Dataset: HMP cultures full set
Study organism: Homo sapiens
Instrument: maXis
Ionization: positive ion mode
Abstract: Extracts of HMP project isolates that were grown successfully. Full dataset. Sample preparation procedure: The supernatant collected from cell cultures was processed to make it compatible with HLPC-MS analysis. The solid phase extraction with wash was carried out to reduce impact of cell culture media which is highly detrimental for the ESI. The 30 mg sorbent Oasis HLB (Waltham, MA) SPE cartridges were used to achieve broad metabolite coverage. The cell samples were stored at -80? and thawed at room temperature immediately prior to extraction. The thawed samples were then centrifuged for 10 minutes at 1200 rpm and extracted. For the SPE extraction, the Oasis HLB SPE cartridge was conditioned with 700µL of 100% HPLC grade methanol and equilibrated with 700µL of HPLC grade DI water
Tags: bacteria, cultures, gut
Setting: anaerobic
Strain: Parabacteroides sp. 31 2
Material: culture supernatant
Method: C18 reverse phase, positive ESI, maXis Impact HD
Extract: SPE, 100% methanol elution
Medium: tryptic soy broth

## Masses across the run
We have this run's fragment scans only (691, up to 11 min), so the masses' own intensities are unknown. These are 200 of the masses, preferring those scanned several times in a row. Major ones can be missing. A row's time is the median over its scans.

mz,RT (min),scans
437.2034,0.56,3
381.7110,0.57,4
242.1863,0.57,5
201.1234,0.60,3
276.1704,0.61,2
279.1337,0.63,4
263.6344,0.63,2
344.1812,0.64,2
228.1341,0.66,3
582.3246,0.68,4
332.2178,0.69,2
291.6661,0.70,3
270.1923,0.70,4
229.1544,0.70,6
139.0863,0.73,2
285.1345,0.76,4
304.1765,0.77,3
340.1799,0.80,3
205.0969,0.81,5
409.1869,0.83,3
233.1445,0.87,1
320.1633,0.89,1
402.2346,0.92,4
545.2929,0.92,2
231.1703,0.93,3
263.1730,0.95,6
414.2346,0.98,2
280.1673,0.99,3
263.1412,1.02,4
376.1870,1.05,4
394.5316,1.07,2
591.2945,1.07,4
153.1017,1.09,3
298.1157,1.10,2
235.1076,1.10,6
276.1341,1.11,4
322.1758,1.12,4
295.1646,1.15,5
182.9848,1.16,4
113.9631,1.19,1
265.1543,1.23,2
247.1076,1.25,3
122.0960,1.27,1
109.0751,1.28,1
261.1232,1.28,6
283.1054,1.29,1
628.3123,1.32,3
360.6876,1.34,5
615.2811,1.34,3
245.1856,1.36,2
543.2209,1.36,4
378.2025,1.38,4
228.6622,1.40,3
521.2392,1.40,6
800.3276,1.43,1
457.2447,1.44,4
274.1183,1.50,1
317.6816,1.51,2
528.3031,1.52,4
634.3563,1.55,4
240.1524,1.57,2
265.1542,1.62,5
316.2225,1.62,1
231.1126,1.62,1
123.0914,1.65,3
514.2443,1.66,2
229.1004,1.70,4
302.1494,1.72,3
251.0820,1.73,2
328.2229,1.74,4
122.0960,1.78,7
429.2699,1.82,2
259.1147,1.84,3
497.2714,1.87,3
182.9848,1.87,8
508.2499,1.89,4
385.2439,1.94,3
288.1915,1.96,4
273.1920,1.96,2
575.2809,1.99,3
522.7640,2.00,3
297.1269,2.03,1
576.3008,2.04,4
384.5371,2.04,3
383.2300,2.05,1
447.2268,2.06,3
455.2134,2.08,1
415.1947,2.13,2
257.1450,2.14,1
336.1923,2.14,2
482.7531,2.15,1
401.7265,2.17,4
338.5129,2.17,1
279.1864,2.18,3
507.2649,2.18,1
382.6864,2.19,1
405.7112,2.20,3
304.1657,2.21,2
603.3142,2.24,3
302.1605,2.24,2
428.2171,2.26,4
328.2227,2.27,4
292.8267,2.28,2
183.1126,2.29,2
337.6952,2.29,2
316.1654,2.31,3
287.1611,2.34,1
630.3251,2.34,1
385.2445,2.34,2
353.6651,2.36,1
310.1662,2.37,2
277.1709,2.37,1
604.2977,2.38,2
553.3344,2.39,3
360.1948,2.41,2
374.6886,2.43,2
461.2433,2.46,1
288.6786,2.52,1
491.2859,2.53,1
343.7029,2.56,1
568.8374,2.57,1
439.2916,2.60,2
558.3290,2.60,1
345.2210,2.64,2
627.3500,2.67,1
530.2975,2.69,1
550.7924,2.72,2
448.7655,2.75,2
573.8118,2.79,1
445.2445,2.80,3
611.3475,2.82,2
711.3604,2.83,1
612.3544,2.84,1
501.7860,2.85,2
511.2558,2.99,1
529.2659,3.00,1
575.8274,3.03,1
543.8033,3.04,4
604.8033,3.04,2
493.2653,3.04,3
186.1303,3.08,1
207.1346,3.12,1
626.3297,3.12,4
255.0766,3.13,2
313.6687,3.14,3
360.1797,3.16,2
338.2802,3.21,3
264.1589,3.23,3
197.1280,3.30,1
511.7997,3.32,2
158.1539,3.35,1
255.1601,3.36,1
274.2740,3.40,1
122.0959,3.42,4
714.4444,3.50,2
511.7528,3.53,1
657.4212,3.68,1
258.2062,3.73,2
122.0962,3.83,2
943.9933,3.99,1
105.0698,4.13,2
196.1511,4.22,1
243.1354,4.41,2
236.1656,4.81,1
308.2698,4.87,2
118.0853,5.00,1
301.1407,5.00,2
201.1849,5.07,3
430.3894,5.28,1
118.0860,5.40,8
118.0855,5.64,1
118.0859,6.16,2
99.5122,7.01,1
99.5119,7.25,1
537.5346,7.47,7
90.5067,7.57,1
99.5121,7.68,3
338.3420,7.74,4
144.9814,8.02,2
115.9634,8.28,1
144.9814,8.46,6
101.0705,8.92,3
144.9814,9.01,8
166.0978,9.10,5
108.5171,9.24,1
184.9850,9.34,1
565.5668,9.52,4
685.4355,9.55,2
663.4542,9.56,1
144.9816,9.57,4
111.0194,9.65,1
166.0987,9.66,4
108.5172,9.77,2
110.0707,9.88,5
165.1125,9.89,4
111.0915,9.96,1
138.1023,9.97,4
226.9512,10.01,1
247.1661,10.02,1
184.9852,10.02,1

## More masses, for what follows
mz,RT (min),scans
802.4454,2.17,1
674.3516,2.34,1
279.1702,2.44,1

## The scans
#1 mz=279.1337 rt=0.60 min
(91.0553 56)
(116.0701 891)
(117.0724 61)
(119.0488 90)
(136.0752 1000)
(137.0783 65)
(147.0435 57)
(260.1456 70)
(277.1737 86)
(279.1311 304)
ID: [M+H]+ of C14H18N2O4. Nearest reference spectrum tyrosyl-proline, NC(Cc1ccc(O)cc1)C(=O)N1CCCC1C(=O)O; the fit is partial, so an isomer is as likely.

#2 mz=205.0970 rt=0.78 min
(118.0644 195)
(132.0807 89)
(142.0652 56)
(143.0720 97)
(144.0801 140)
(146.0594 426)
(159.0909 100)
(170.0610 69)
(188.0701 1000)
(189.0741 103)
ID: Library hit: Tryptophan; C11H12N2O2; [M+H]+; NC(Cc1c[nH]c2ccccc12)C(=O)O. The spectrum does not separate it from O=C(O)CNCc1c[nH]c2ccccc12.

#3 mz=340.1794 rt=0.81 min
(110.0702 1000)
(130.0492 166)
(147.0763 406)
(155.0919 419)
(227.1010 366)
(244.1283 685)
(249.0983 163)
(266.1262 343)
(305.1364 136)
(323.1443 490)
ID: [M+H]+ of C18H21N5O2; a weak lead is Alogliptin, Cn1c(=O)cc(N2CCCC(N)C2)n(Cc2ccccc2C#N)c1=O or something close to it. This scan alone may not settle the call. Estimated probability 0.66.
Possible structures for C18H21N5O2 [M+H]+ (probability):
- Alogliptin, Cn1c(=O)cc(N2CCCC(N)C2)n(Cc2ccccc2C#N)c1=O (0.38)
- none of these (0.62)

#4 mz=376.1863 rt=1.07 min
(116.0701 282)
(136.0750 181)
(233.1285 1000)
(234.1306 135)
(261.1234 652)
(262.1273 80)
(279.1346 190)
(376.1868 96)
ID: Likely Pro-Tyr-Pro, O=C(NC(Cc1ccc(O)cc1)C(=O)N1CCCC1C(=O)O)C1CCCN1 or a close isomer (C19H25N3O5, [M+H]+). Estimated probability 0.74.

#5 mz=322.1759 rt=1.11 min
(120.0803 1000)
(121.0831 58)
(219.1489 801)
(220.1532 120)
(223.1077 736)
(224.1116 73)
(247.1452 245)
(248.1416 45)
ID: Likely Val-Phe-Gly, CC(C)C(N)C(=O)NC(Cc1ccccc1)C(=O)NCC(=O)O or a close isomer (C16H23N3O4, [M+H]+). Estimated probability 0.79.

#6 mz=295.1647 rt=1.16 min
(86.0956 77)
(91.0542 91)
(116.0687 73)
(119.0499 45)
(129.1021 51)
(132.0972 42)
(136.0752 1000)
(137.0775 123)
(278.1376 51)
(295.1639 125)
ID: Formula C15H22N2O4, ion [M+H]+. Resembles H-Tyr-Leu-OH (CC(C)CC(NC(=O)C(N)Cc1ccc(O)cc1)C(=O)O) but not peak for peak; possibly an isomer. The isomer H-Tyr-Ile-OH (CCC(C)C(NC(=O)C(N)Cc1ccc(O)cc1)C(=O)O) fits about as well. Class: Carboxylic acids and derivatives.

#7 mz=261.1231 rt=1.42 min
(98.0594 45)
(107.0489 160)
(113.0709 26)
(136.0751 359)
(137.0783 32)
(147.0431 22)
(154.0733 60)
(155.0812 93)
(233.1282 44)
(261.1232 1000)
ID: C14H16N2O3, [M+H]+: cyclo(tyrosyl-prolyl) or an isomer (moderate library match). O=C1C(Cc2ccc(O)cc2)N=C(O)C2CCCN12. Belongs to Organic acids and derivatives / Carboxylic acids and derivatives.

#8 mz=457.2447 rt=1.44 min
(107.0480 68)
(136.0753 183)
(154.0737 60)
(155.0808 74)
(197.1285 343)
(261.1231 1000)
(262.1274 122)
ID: [M+H]+ of C24H32N4O5; a weak lead is Mabetailiamide, CC(C)C1NC(=O)C2CCCN2C(=O)C(Cc2ccc(O)cc2)NC(=O)C2CCCN2C1=O or something close to it. Estimated probability 0.60. Class: Carboxylic acids and derivatives.

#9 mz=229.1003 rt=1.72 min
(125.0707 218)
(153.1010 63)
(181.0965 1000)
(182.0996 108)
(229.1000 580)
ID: Losses from the precursor: CH4S to 181.0965. [M+H]+ of C10H16N2O2S; a weak lead is cyclo(methionylpropyl), CSCCC1NC(=O)C2CCCN2C1=O or something close to it. Estimated probability 0.60.

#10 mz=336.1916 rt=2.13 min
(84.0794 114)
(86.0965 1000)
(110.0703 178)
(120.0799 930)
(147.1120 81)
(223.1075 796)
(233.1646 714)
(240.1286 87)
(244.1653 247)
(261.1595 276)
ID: Losses from the precursor: C2H5NO2 to 261.1595. [M+H]+ of C17H25N3O4; a weak lead is Leu-Phe-Gly, CC(C)CC(N)C(=O)NC(Cc1ccccc1)C(=O)NCC(=O)O or something close to it. Estimated probability 0.52. Class: Polypeptides.
Possible structures for C17H25N3O4 [M+H]+ (probability):
- Leu-Phe-Gly, CC(C)CC(N)C(=O)NC(Cc1ccccc1)C(=O)NCC(=O)O (0.38)
- Ile-Phe-Gly, CCC(C)C(N)C(=O)NC(Cc1ccccc1)C(=O)NCC(=O)O (0.07)
- none of these (0.55)

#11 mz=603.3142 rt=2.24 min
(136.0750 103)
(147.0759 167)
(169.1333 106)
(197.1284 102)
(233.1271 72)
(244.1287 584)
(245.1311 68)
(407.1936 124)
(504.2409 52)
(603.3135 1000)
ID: Likely CC(C)C(N)C(=O)N1CCCC1C(=O)NC(Cc1ccc(O)cc1)C(=O)N1CCCC1C(=O)NC(CCC(N)=O)C(=O)O or a close isomer (C29H42N6O8, [M+H]+). Estimated probability 0.77. Class: Polypeptides.

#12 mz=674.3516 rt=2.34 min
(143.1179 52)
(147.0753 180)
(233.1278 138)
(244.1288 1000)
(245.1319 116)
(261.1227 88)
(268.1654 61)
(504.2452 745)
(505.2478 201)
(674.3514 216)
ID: [M+H]+ of C32H47N7O9; a weak lead is CC(N)C(=O)NC(C(=O)N1CCCC1C(=O)NC(Cc1ccc(O)cc1)C(=O)N1CCCC1C(=O)NC(CCC(N)=O)C(=O)O)C(C)C or something close to it. Estimated probability 0.51.

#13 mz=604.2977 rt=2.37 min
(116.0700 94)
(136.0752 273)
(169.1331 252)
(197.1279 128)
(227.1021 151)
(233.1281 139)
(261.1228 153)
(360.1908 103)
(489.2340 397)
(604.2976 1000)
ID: Likely beta-casochemotide-1, CC(C)C(NC(=O)C1CCCN1C(=O)C(N)Cc1ccc(O)cc1)C(=O)NC(CCC(=O)O)C(=O)N1CCCC1C(=O)O or a close isomer (C29H41N5O9, [M+H]+). Estimated probability 0.78. Class: Polypeptides.

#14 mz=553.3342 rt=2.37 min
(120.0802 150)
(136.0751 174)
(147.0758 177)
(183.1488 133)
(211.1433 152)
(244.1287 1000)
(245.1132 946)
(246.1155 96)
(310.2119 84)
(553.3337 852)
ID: [M+H]+ of C26H44N6O7; a weak lead is CC(C)CC(N)C(=O)N1CCCC1C(=O)NC(C(=O)N1CCCC1C(=O)NC(CCC(N)=O)C(=O)O)C(C)C or something close to it. Estimated probability 0.58.

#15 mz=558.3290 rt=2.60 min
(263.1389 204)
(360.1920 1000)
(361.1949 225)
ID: Likely CC(C)C(N)C(=O)NC(C(=O)N1CCCC1C(=O)N1CCCC1C(=O)NC(Cc1ccccc1)C(=O)O)C(C)C or a close isomer (C29H43N5O6, [M+H]+). Estimated probability 0.78. Class: Polypeptides.

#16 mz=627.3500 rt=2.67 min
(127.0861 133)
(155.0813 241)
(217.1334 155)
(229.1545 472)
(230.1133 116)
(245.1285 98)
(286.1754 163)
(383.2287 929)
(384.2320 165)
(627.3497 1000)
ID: Likely Isoleucine, L-prolyl-phenylalanyl-prolylglycyl-prolyl-, CCC(C)C(NC(=O)C1CCCN1C(=O)CNC(=O)C1CCCN1C(=O)C(Cc1ccccc1)NC(=O)C1CCCN1)C(=O)O or a close isomer (C32H46N6O7, [M+H]+). Estimated probability 0.70. Class: Polypeptides.

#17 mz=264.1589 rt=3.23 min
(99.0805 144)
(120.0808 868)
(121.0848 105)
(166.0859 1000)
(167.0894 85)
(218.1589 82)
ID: C15H21NO3, seen as [M+H]+. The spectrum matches Phe-C6:0, CCCCCC(=O)NC(Cc1ccccc1)C(=O)O (MSI level 2).

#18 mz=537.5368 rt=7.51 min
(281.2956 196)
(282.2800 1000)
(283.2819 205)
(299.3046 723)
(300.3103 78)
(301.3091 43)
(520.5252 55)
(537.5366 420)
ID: [M+H]+ of C34H68N2O2; a weak lead is N-[2-(hexadecanoylamino)ethyl]hexadecanamide, CCCCCCCCCCCCCCCC(=O)NCCNC(=O)CCCCCCCCCCCCCCC or something close to it. Estimated probability 0.65. Class: Fatty Acyls.

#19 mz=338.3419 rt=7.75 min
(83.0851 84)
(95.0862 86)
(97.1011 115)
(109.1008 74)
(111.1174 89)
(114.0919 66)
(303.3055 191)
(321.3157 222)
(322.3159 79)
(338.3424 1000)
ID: C22H43NO, seen as [M+H]+: FA 22:1 amide. Double-bond position and branching are not determined.

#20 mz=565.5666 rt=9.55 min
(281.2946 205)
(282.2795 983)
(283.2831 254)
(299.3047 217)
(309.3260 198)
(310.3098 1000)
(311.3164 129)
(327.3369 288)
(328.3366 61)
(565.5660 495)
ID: Likely N-[2-(hexadecanoylamino)ethyl]octadecanamide, CCCCCCCCCCCCCCCCCC(=O)NCCNC(=O)CCCCCCCCCCCCCCC or a close isomer (C36H72N2O2, [M+H]+). Estimated probability 0.73. Class: Fatty Acyls.

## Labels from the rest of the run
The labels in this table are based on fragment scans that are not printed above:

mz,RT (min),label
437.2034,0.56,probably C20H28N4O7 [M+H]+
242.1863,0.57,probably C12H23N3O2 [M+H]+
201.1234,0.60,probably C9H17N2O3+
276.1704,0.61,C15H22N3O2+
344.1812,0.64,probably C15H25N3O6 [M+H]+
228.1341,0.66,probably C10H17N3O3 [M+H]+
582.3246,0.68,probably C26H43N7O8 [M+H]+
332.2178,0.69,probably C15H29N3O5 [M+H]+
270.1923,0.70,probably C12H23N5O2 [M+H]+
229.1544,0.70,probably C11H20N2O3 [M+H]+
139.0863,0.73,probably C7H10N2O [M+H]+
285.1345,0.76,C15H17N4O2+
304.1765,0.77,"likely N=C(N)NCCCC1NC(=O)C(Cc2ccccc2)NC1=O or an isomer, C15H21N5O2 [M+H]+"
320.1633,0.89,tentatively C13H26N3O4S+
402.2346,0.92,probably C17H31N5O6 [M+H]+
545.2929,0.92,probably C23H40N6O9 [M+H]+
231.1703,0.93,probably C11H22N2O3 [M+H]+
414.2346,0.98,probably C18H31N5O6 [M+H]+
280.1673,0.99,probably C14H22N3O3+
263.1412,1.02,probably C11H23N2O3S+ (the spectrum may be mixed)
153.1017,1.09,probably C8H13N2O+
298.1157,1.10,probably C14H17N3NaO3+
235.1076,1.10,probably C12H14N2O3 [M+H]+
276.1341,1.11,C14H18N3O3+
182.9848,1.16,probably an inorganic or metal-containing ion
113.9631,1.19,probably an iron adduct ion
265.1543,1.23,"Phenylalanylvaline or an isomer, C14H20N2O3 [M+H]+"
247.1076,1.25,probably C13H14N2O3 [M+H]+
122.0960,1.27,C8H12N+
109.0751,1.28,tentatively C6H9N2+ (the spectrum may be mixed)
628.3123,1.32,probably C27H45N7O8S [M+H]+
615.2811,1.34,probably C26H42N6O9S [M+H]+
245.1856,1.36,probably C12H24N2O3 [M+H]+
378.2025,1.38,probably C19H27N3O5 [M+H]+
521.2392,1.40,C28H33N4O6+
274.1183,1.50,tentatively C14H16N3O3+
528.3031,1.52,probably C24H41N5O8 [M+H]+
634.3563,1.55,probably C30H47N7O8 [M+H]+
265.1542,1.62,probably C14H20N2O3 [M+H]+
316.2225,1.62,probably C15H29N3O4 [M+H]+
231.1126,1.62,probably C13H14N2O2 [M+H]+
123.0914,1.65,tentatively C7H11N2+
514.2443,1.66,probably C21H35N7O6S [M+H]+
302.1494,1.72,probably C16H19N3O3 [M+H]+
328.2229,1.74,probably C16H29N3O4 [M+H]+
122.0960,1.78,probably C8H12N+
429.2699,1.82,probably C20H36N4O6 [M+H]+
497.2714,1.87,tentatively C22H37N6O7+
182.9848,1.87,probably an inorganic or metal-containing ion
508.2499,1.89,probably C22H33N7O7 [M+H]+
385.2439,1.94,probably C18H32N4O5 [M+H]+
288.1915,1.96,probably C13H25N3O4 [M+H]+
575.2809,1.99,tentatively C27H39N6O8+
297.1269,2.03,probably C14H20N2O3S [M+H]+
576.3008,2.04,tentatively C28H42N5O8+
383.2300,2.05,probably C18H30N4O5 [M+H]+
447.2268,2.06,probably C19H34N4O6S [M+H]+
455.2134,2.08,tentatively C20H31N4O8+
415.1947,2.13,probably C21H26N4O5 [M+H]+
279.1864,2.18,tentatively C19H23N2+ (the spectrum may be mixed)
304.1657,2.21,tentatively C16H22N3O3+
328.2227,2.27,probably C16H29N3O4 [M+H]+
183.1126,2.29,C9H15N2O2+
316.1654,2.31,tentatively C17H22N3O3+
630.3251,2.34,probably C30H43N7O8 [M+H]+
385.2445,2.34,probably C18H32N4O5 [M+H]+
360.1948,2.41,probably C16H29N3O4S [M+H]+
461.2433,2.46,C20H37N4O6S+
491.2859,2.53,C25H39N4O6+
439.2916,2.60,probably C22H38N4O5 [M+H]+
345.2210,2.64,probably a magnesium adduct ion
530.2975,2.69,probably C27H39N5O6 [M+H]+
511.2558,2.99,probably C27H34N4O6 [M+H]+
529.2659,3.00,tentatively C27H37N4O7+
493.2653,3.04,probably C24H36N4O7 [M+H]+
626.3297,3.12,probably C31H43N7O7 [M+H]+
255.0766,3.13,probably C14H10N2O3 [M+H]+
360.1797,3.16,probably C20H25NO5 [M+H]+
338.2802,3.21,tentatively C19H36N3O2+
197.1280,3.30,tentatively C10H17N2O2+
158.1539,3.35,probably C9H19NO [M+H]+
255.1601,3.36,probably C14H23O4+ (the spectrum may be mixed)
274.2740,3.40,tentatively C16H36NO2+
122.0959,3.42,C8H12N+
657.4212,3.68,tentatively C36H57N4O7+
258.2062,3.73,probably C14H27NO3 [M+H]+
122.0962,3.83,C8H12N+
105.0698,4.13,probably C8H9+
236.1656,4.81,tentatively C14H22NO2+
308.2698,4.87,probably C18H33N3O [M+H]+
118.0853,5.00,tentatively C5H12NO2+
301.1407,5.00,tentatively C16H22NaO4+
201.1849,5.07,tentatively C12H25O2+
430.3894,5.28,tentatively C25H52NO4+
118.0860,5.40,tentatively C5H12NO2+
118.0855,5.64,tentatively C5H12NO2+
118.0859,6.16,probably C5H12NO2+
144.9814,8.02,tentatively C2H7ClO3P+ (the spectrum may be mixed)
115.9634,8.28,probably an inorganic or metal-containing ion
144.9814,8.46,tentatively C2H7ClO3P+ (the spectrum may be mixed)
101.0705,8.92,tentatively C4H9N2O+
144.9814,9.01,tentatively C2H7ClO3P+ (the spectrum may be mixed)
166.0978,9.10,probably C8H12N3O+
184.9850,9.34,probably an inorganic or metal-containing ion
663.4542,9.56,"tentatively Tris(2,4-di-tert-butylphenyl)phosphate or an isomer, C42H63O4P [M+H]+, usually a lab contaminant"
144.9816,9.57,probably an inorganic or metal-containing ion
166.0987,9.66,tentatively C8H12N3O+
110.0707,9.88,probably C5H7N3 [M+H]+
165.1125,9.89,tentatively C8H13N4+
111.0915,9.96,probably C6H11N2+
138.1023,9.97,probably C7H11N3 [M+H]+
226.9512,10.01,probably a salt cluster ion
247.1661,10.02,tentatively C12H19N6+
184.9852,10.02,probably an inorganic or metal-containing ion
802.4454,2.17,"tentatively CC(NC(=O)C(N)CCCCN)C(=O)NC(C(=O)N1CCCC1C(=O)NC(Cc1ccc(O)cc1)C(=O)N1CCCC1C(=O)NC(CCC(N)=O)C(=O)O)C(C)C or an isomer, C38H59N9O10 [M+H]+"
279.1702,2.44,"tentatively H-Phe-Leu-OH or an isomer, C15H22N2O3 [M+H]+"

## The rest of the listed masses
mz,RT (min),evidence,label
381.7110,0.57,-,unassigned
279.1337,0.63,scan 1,"tentatively tyrosyl-proline or an isomer, C14H18N2O4 [M+H]+"
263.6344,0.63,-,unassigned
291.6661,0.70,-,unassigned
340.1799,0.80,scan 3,"tentatively Alogliptin or an isomer, C18H21N5O2 [M+H]+"
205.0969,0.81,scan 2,"putatively Tryptophan or an isomer, C11H12N2O2 [M+H]+"
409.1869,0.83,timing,probably [2M+H]+ of the molecule that gives 205.0969 (putatively Tryptophan or an isomer)
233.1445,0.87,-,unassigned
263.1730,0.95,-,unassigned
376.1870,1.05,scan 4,"likely Pro-Tyr-Pro or an isomer, C19H25N3O5 [M+H]+"
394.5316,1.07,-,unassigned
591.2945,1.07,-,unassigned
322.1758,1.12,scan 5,"likely Val-Phe-Gly or an isomer, C16H23N3O4 [M+H]+"
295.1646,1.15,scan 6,"tentatively H-Tyr-Leu-OH or an isomer, C15H22N2O4 [M+H]+"
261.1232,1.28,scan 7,"tentatively cyclo(tyrosyl-prolyl) or an isomer, C14H16N2O3 [M+H]+"
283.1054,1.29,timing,probably [M+Na]+ of the molecule that gives 261.1232 (tentatively cyclo(tyrosyl-prolyl) or an isomer)
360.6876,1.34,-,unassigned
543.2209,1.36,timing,probably [2M+Na]+ of the molecule that gives 261.1232 (tentatively cyclo(tyrosyl-prolyl) or an isomer)
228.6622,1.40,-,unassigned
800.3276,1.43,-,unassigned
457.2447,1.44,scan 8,"tentatively Mabetailiamide or an isomer, C24H32N4O5 [M+H]+"
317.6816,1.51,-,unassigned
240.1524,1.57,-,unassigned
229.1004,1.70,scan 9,"tentatively cyclo(methionylpropyl) or an isomer, C10H16N2O2S [M+H]+"
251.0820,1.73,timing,probably [M+Na]+ of the molecule that gives 229.1004 (tentatively cyclo(methionylpropyl) or an isomer)
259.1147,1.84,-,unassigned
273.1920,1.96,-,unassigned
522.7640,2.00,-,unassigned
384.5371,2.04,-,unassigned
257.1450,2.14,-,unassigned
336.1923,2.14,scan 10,"tentatively Leu-Phe-Gly or an isomer, C17H25N3O4 [M+H]+"
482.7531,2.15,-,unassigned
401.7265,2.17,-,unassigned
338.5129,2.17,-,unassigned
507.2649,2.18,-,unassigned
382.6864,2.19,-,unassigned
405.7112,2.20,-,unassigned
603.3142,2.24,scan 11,"likely CC(C)C(N)C(=O)N1CCCC1C(=O)NC(Cc1ccc(O)cc1)C(=O)N1CCCC1C(=O)NC(CCC(N)=O)C(=O)O or an isomer, C29H42N6O8 [M+H]+"
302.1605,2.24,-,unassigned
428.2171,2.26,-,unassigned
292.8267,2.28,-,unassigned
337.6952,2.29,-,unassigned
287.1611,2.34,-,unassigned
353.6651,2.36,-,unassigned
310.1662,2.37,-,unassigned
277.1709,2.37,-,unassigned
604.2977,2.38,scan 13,"likely beta-casochemotide-1 or an isomer, C29H41N5O9 [M+H]+"
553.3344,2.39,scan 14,"tentatively CC(C)CC(N)C(=O)N1CCCC1C(=O)NC(C(=O)N1CCCC1C(=O)NC(CCC(N)=O)C(=O)O)C(C)C or an isomer, C26H44N6O7 [M+H]+"
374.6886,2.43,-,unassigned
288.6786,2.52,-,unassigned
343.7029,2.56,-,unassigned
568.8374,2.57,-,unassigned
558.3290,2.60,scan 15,"likely CC(C)C(N)C(=O)NC(C(=O)N1CCCC1C(=O)N1CCCC1C(=O)NC(Cc1ccccc1)C(=O)O)C(C)C or an isomer, C29H43N5O6 [M+H]+"
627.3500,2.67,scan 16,"likely Isoleucine, L-prolyl-phenylalanyl-prolylglycyl-prolyl- or an isomer, C32H46N6O7 [M+H]+"
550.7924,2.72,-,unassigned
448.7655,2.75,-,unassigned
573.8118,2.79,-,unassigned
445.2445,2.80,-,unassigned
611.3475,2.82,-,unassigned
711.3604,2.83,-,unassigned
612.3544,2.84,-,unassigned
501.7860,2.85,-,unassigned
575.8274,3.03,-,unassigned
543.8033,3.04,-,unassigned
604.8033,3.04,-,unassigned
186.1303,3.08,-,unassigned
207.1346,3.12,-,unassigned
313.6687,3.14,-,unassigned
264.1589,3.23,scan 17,"putatively Phe-C6:0, C15H21NO3 [M+H]+"
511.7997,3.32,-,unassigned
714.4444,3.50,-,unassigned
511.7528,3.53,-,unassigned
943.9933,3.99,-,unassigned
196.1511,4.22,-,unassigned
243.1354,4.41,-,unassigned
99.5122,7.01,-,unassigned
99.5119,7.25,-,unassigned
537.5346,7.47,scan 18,"tentatively N-[2-(hexadecanoylamino)ethyl]hexadecanamide or an isomer, C34H68N2O2 [M+H]+, usually a lab contaminant"
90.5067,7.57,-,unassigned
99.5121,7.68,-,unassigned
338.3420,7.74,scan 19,"putatively FA 22:1 amide, C22H43NO [M+H]+, usually a lab contaminant"
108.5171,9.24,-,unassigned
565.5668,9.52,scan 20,"likely N-[2-(hexadecanoylamino)ethyl]octadecanamide or an isomer, C36H72N2O2 [M+H]+, usually a lab contaminant"
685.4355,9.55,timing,"probably [M+Na]+ of the molecule that gives 663.4542 (tentatively Tris(2,4-di-tert-butylphenyl)phosphate or an isomer), usually a lab contaminant"
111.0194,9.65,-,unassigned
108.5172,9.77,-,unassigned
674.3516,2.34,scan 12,"tentatively CC(N)C(=O)NC(C(=O)N1CCCC1C(=O)NC(Cc1ccc(O)cc1)C(=O)N1CCCC1C(=O)NC(CCC(N)=O)C(=O)O)C(C)C or an isomer, C32H47N7O9 [M+H]+"

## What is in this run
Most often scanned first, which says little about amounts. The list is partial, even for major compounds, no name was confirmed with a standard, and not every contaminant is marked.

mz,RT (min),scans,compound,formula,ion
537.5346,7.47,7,"tentatively N-[2-(hexadecanoylamino)ethyl]hexadecanamide or an isomer, usually a lab contaminant",C34H68N2O2,[M+H]+
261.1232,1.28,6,tentatively cyclo(tyrosyl-prolyl) or an isomer,C14H16N2O3,[M+H]+
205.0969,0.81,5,putatively Tryptophan or an isomer,C11H12N2O2,[M+H]+
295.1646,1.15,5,tentatively H-Tyr-Leu-OH or an isomer,C15H22N2O4,[M+H]+
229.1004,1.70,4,tentatively cyclo(methionylpropyl) or an isomer,C10H16N2O2S,[M+H]+
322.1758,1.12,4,likely Val-Phe-Gly or an isomer,C16H23N3O4,[M+H]+
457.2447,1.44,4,tentatively Mabetailiamide or an isomer,C24H32N4O5,[M+H]+
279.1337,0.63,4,tentatively tyrosyl-proline or an isomer,C14H18N2O4,[M+H]+
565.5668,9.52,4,"likely N-[2-(hexadecanoylamino)ethyl]octadecanamide or an isomer, usually a lab contaminant",C36H72N2O2,[M+H]+
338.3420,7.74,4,"putatively FA 22:1 amide, usually a lab contaminant",C22H43NO,[M+H]+
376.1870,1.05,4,likely Pro-Tyr-Pro or an isomer,C19H25N3O5,[M+H]+
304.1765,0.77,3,likely N=C(N)NCCCC1NC(=O)C(Cc2ccccc2)NC1=O or an isomer,C15H21N5O2,[M+H]+
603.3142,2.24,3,likely CC(C)C(N)C(=O)N1CCCC1C(=O)NC(Cc1ccc(O)cc1)C(=O)N1CCCC1C(=O)NC(CCC(N)=O)C(=O)O or an isomer,C29H42N6O8,[M+H]+
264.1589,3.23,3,putatively Phe-C6:0,C15H21NO3,[M+H]+
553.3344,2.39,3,tentatively CC(C)CC(N)C(=O)N1CCCC1C(=O)NC(C(=O)N1CCCC1C(=O)NC(CCC(N)=O)C(=O)O)C(C)C or an isomer,C26H44N6O7,[M+H]+
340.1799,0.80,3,tentatively Alogliptin or an isomer,C18H21N5O2,[M+H]+
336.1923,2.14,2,tentatively Leu-Phe-Gly or an isomer,C17H25N3O4,[M+H]+
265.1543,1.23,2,Phenylalanylvaline or an isomer,C14H20N2O3,[M+H]+
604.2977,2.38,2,likely beta-casochemotide-1 or an isomer,C29H41N5O9,[M+H]+
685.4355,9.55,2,"tentatively Tris(2,4-di-tert-butylphenyl)phosphate or an isomer, usually a lab contaminant",C42H63O4P,probably [M+Na]+
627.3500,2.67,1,"likely Isoleucine, L-prolyl-phenylalanyl-prolylglycyl-prolyl- or an isomer",C32H46N6O7,[M+H]+
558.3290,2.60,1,likely CC(C)C(N)C(=O)NC(C(=O)N1CCCC1C(=O)N1CCCC1C(=O)NC(Cc1ccccc1)C(=O)O)C(C)C or an isomer,C29H43N5O6,[M+H]+
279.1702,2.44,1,tentatively H-Phe-Leu-OH or an isomer,C15H22N2O3,[M+H]+
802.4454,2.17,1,tentatively CC(NC(=O)C(N)CCCCN)C(=O)NC(C(=O)N1CCCC1C(=O)NC(Cc1ccc(O)cc1)C(=O)N1CCCC1C(=O)NC(CCC(N)=O)C(=O)O)C(C)C or an isomer,C38H59N9O10,[M+H]+
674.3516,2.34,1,tentatively CC(N)C(=O)NC(C(=O)N1CCCC1C(=O)NC(Cc1ccc(O)cc1)C(=O)N1CCCC1C(=O)NC(CCC(N)=O)C(=O)O)C(C)C or an isomer,C32H47N7O9,[M+H]+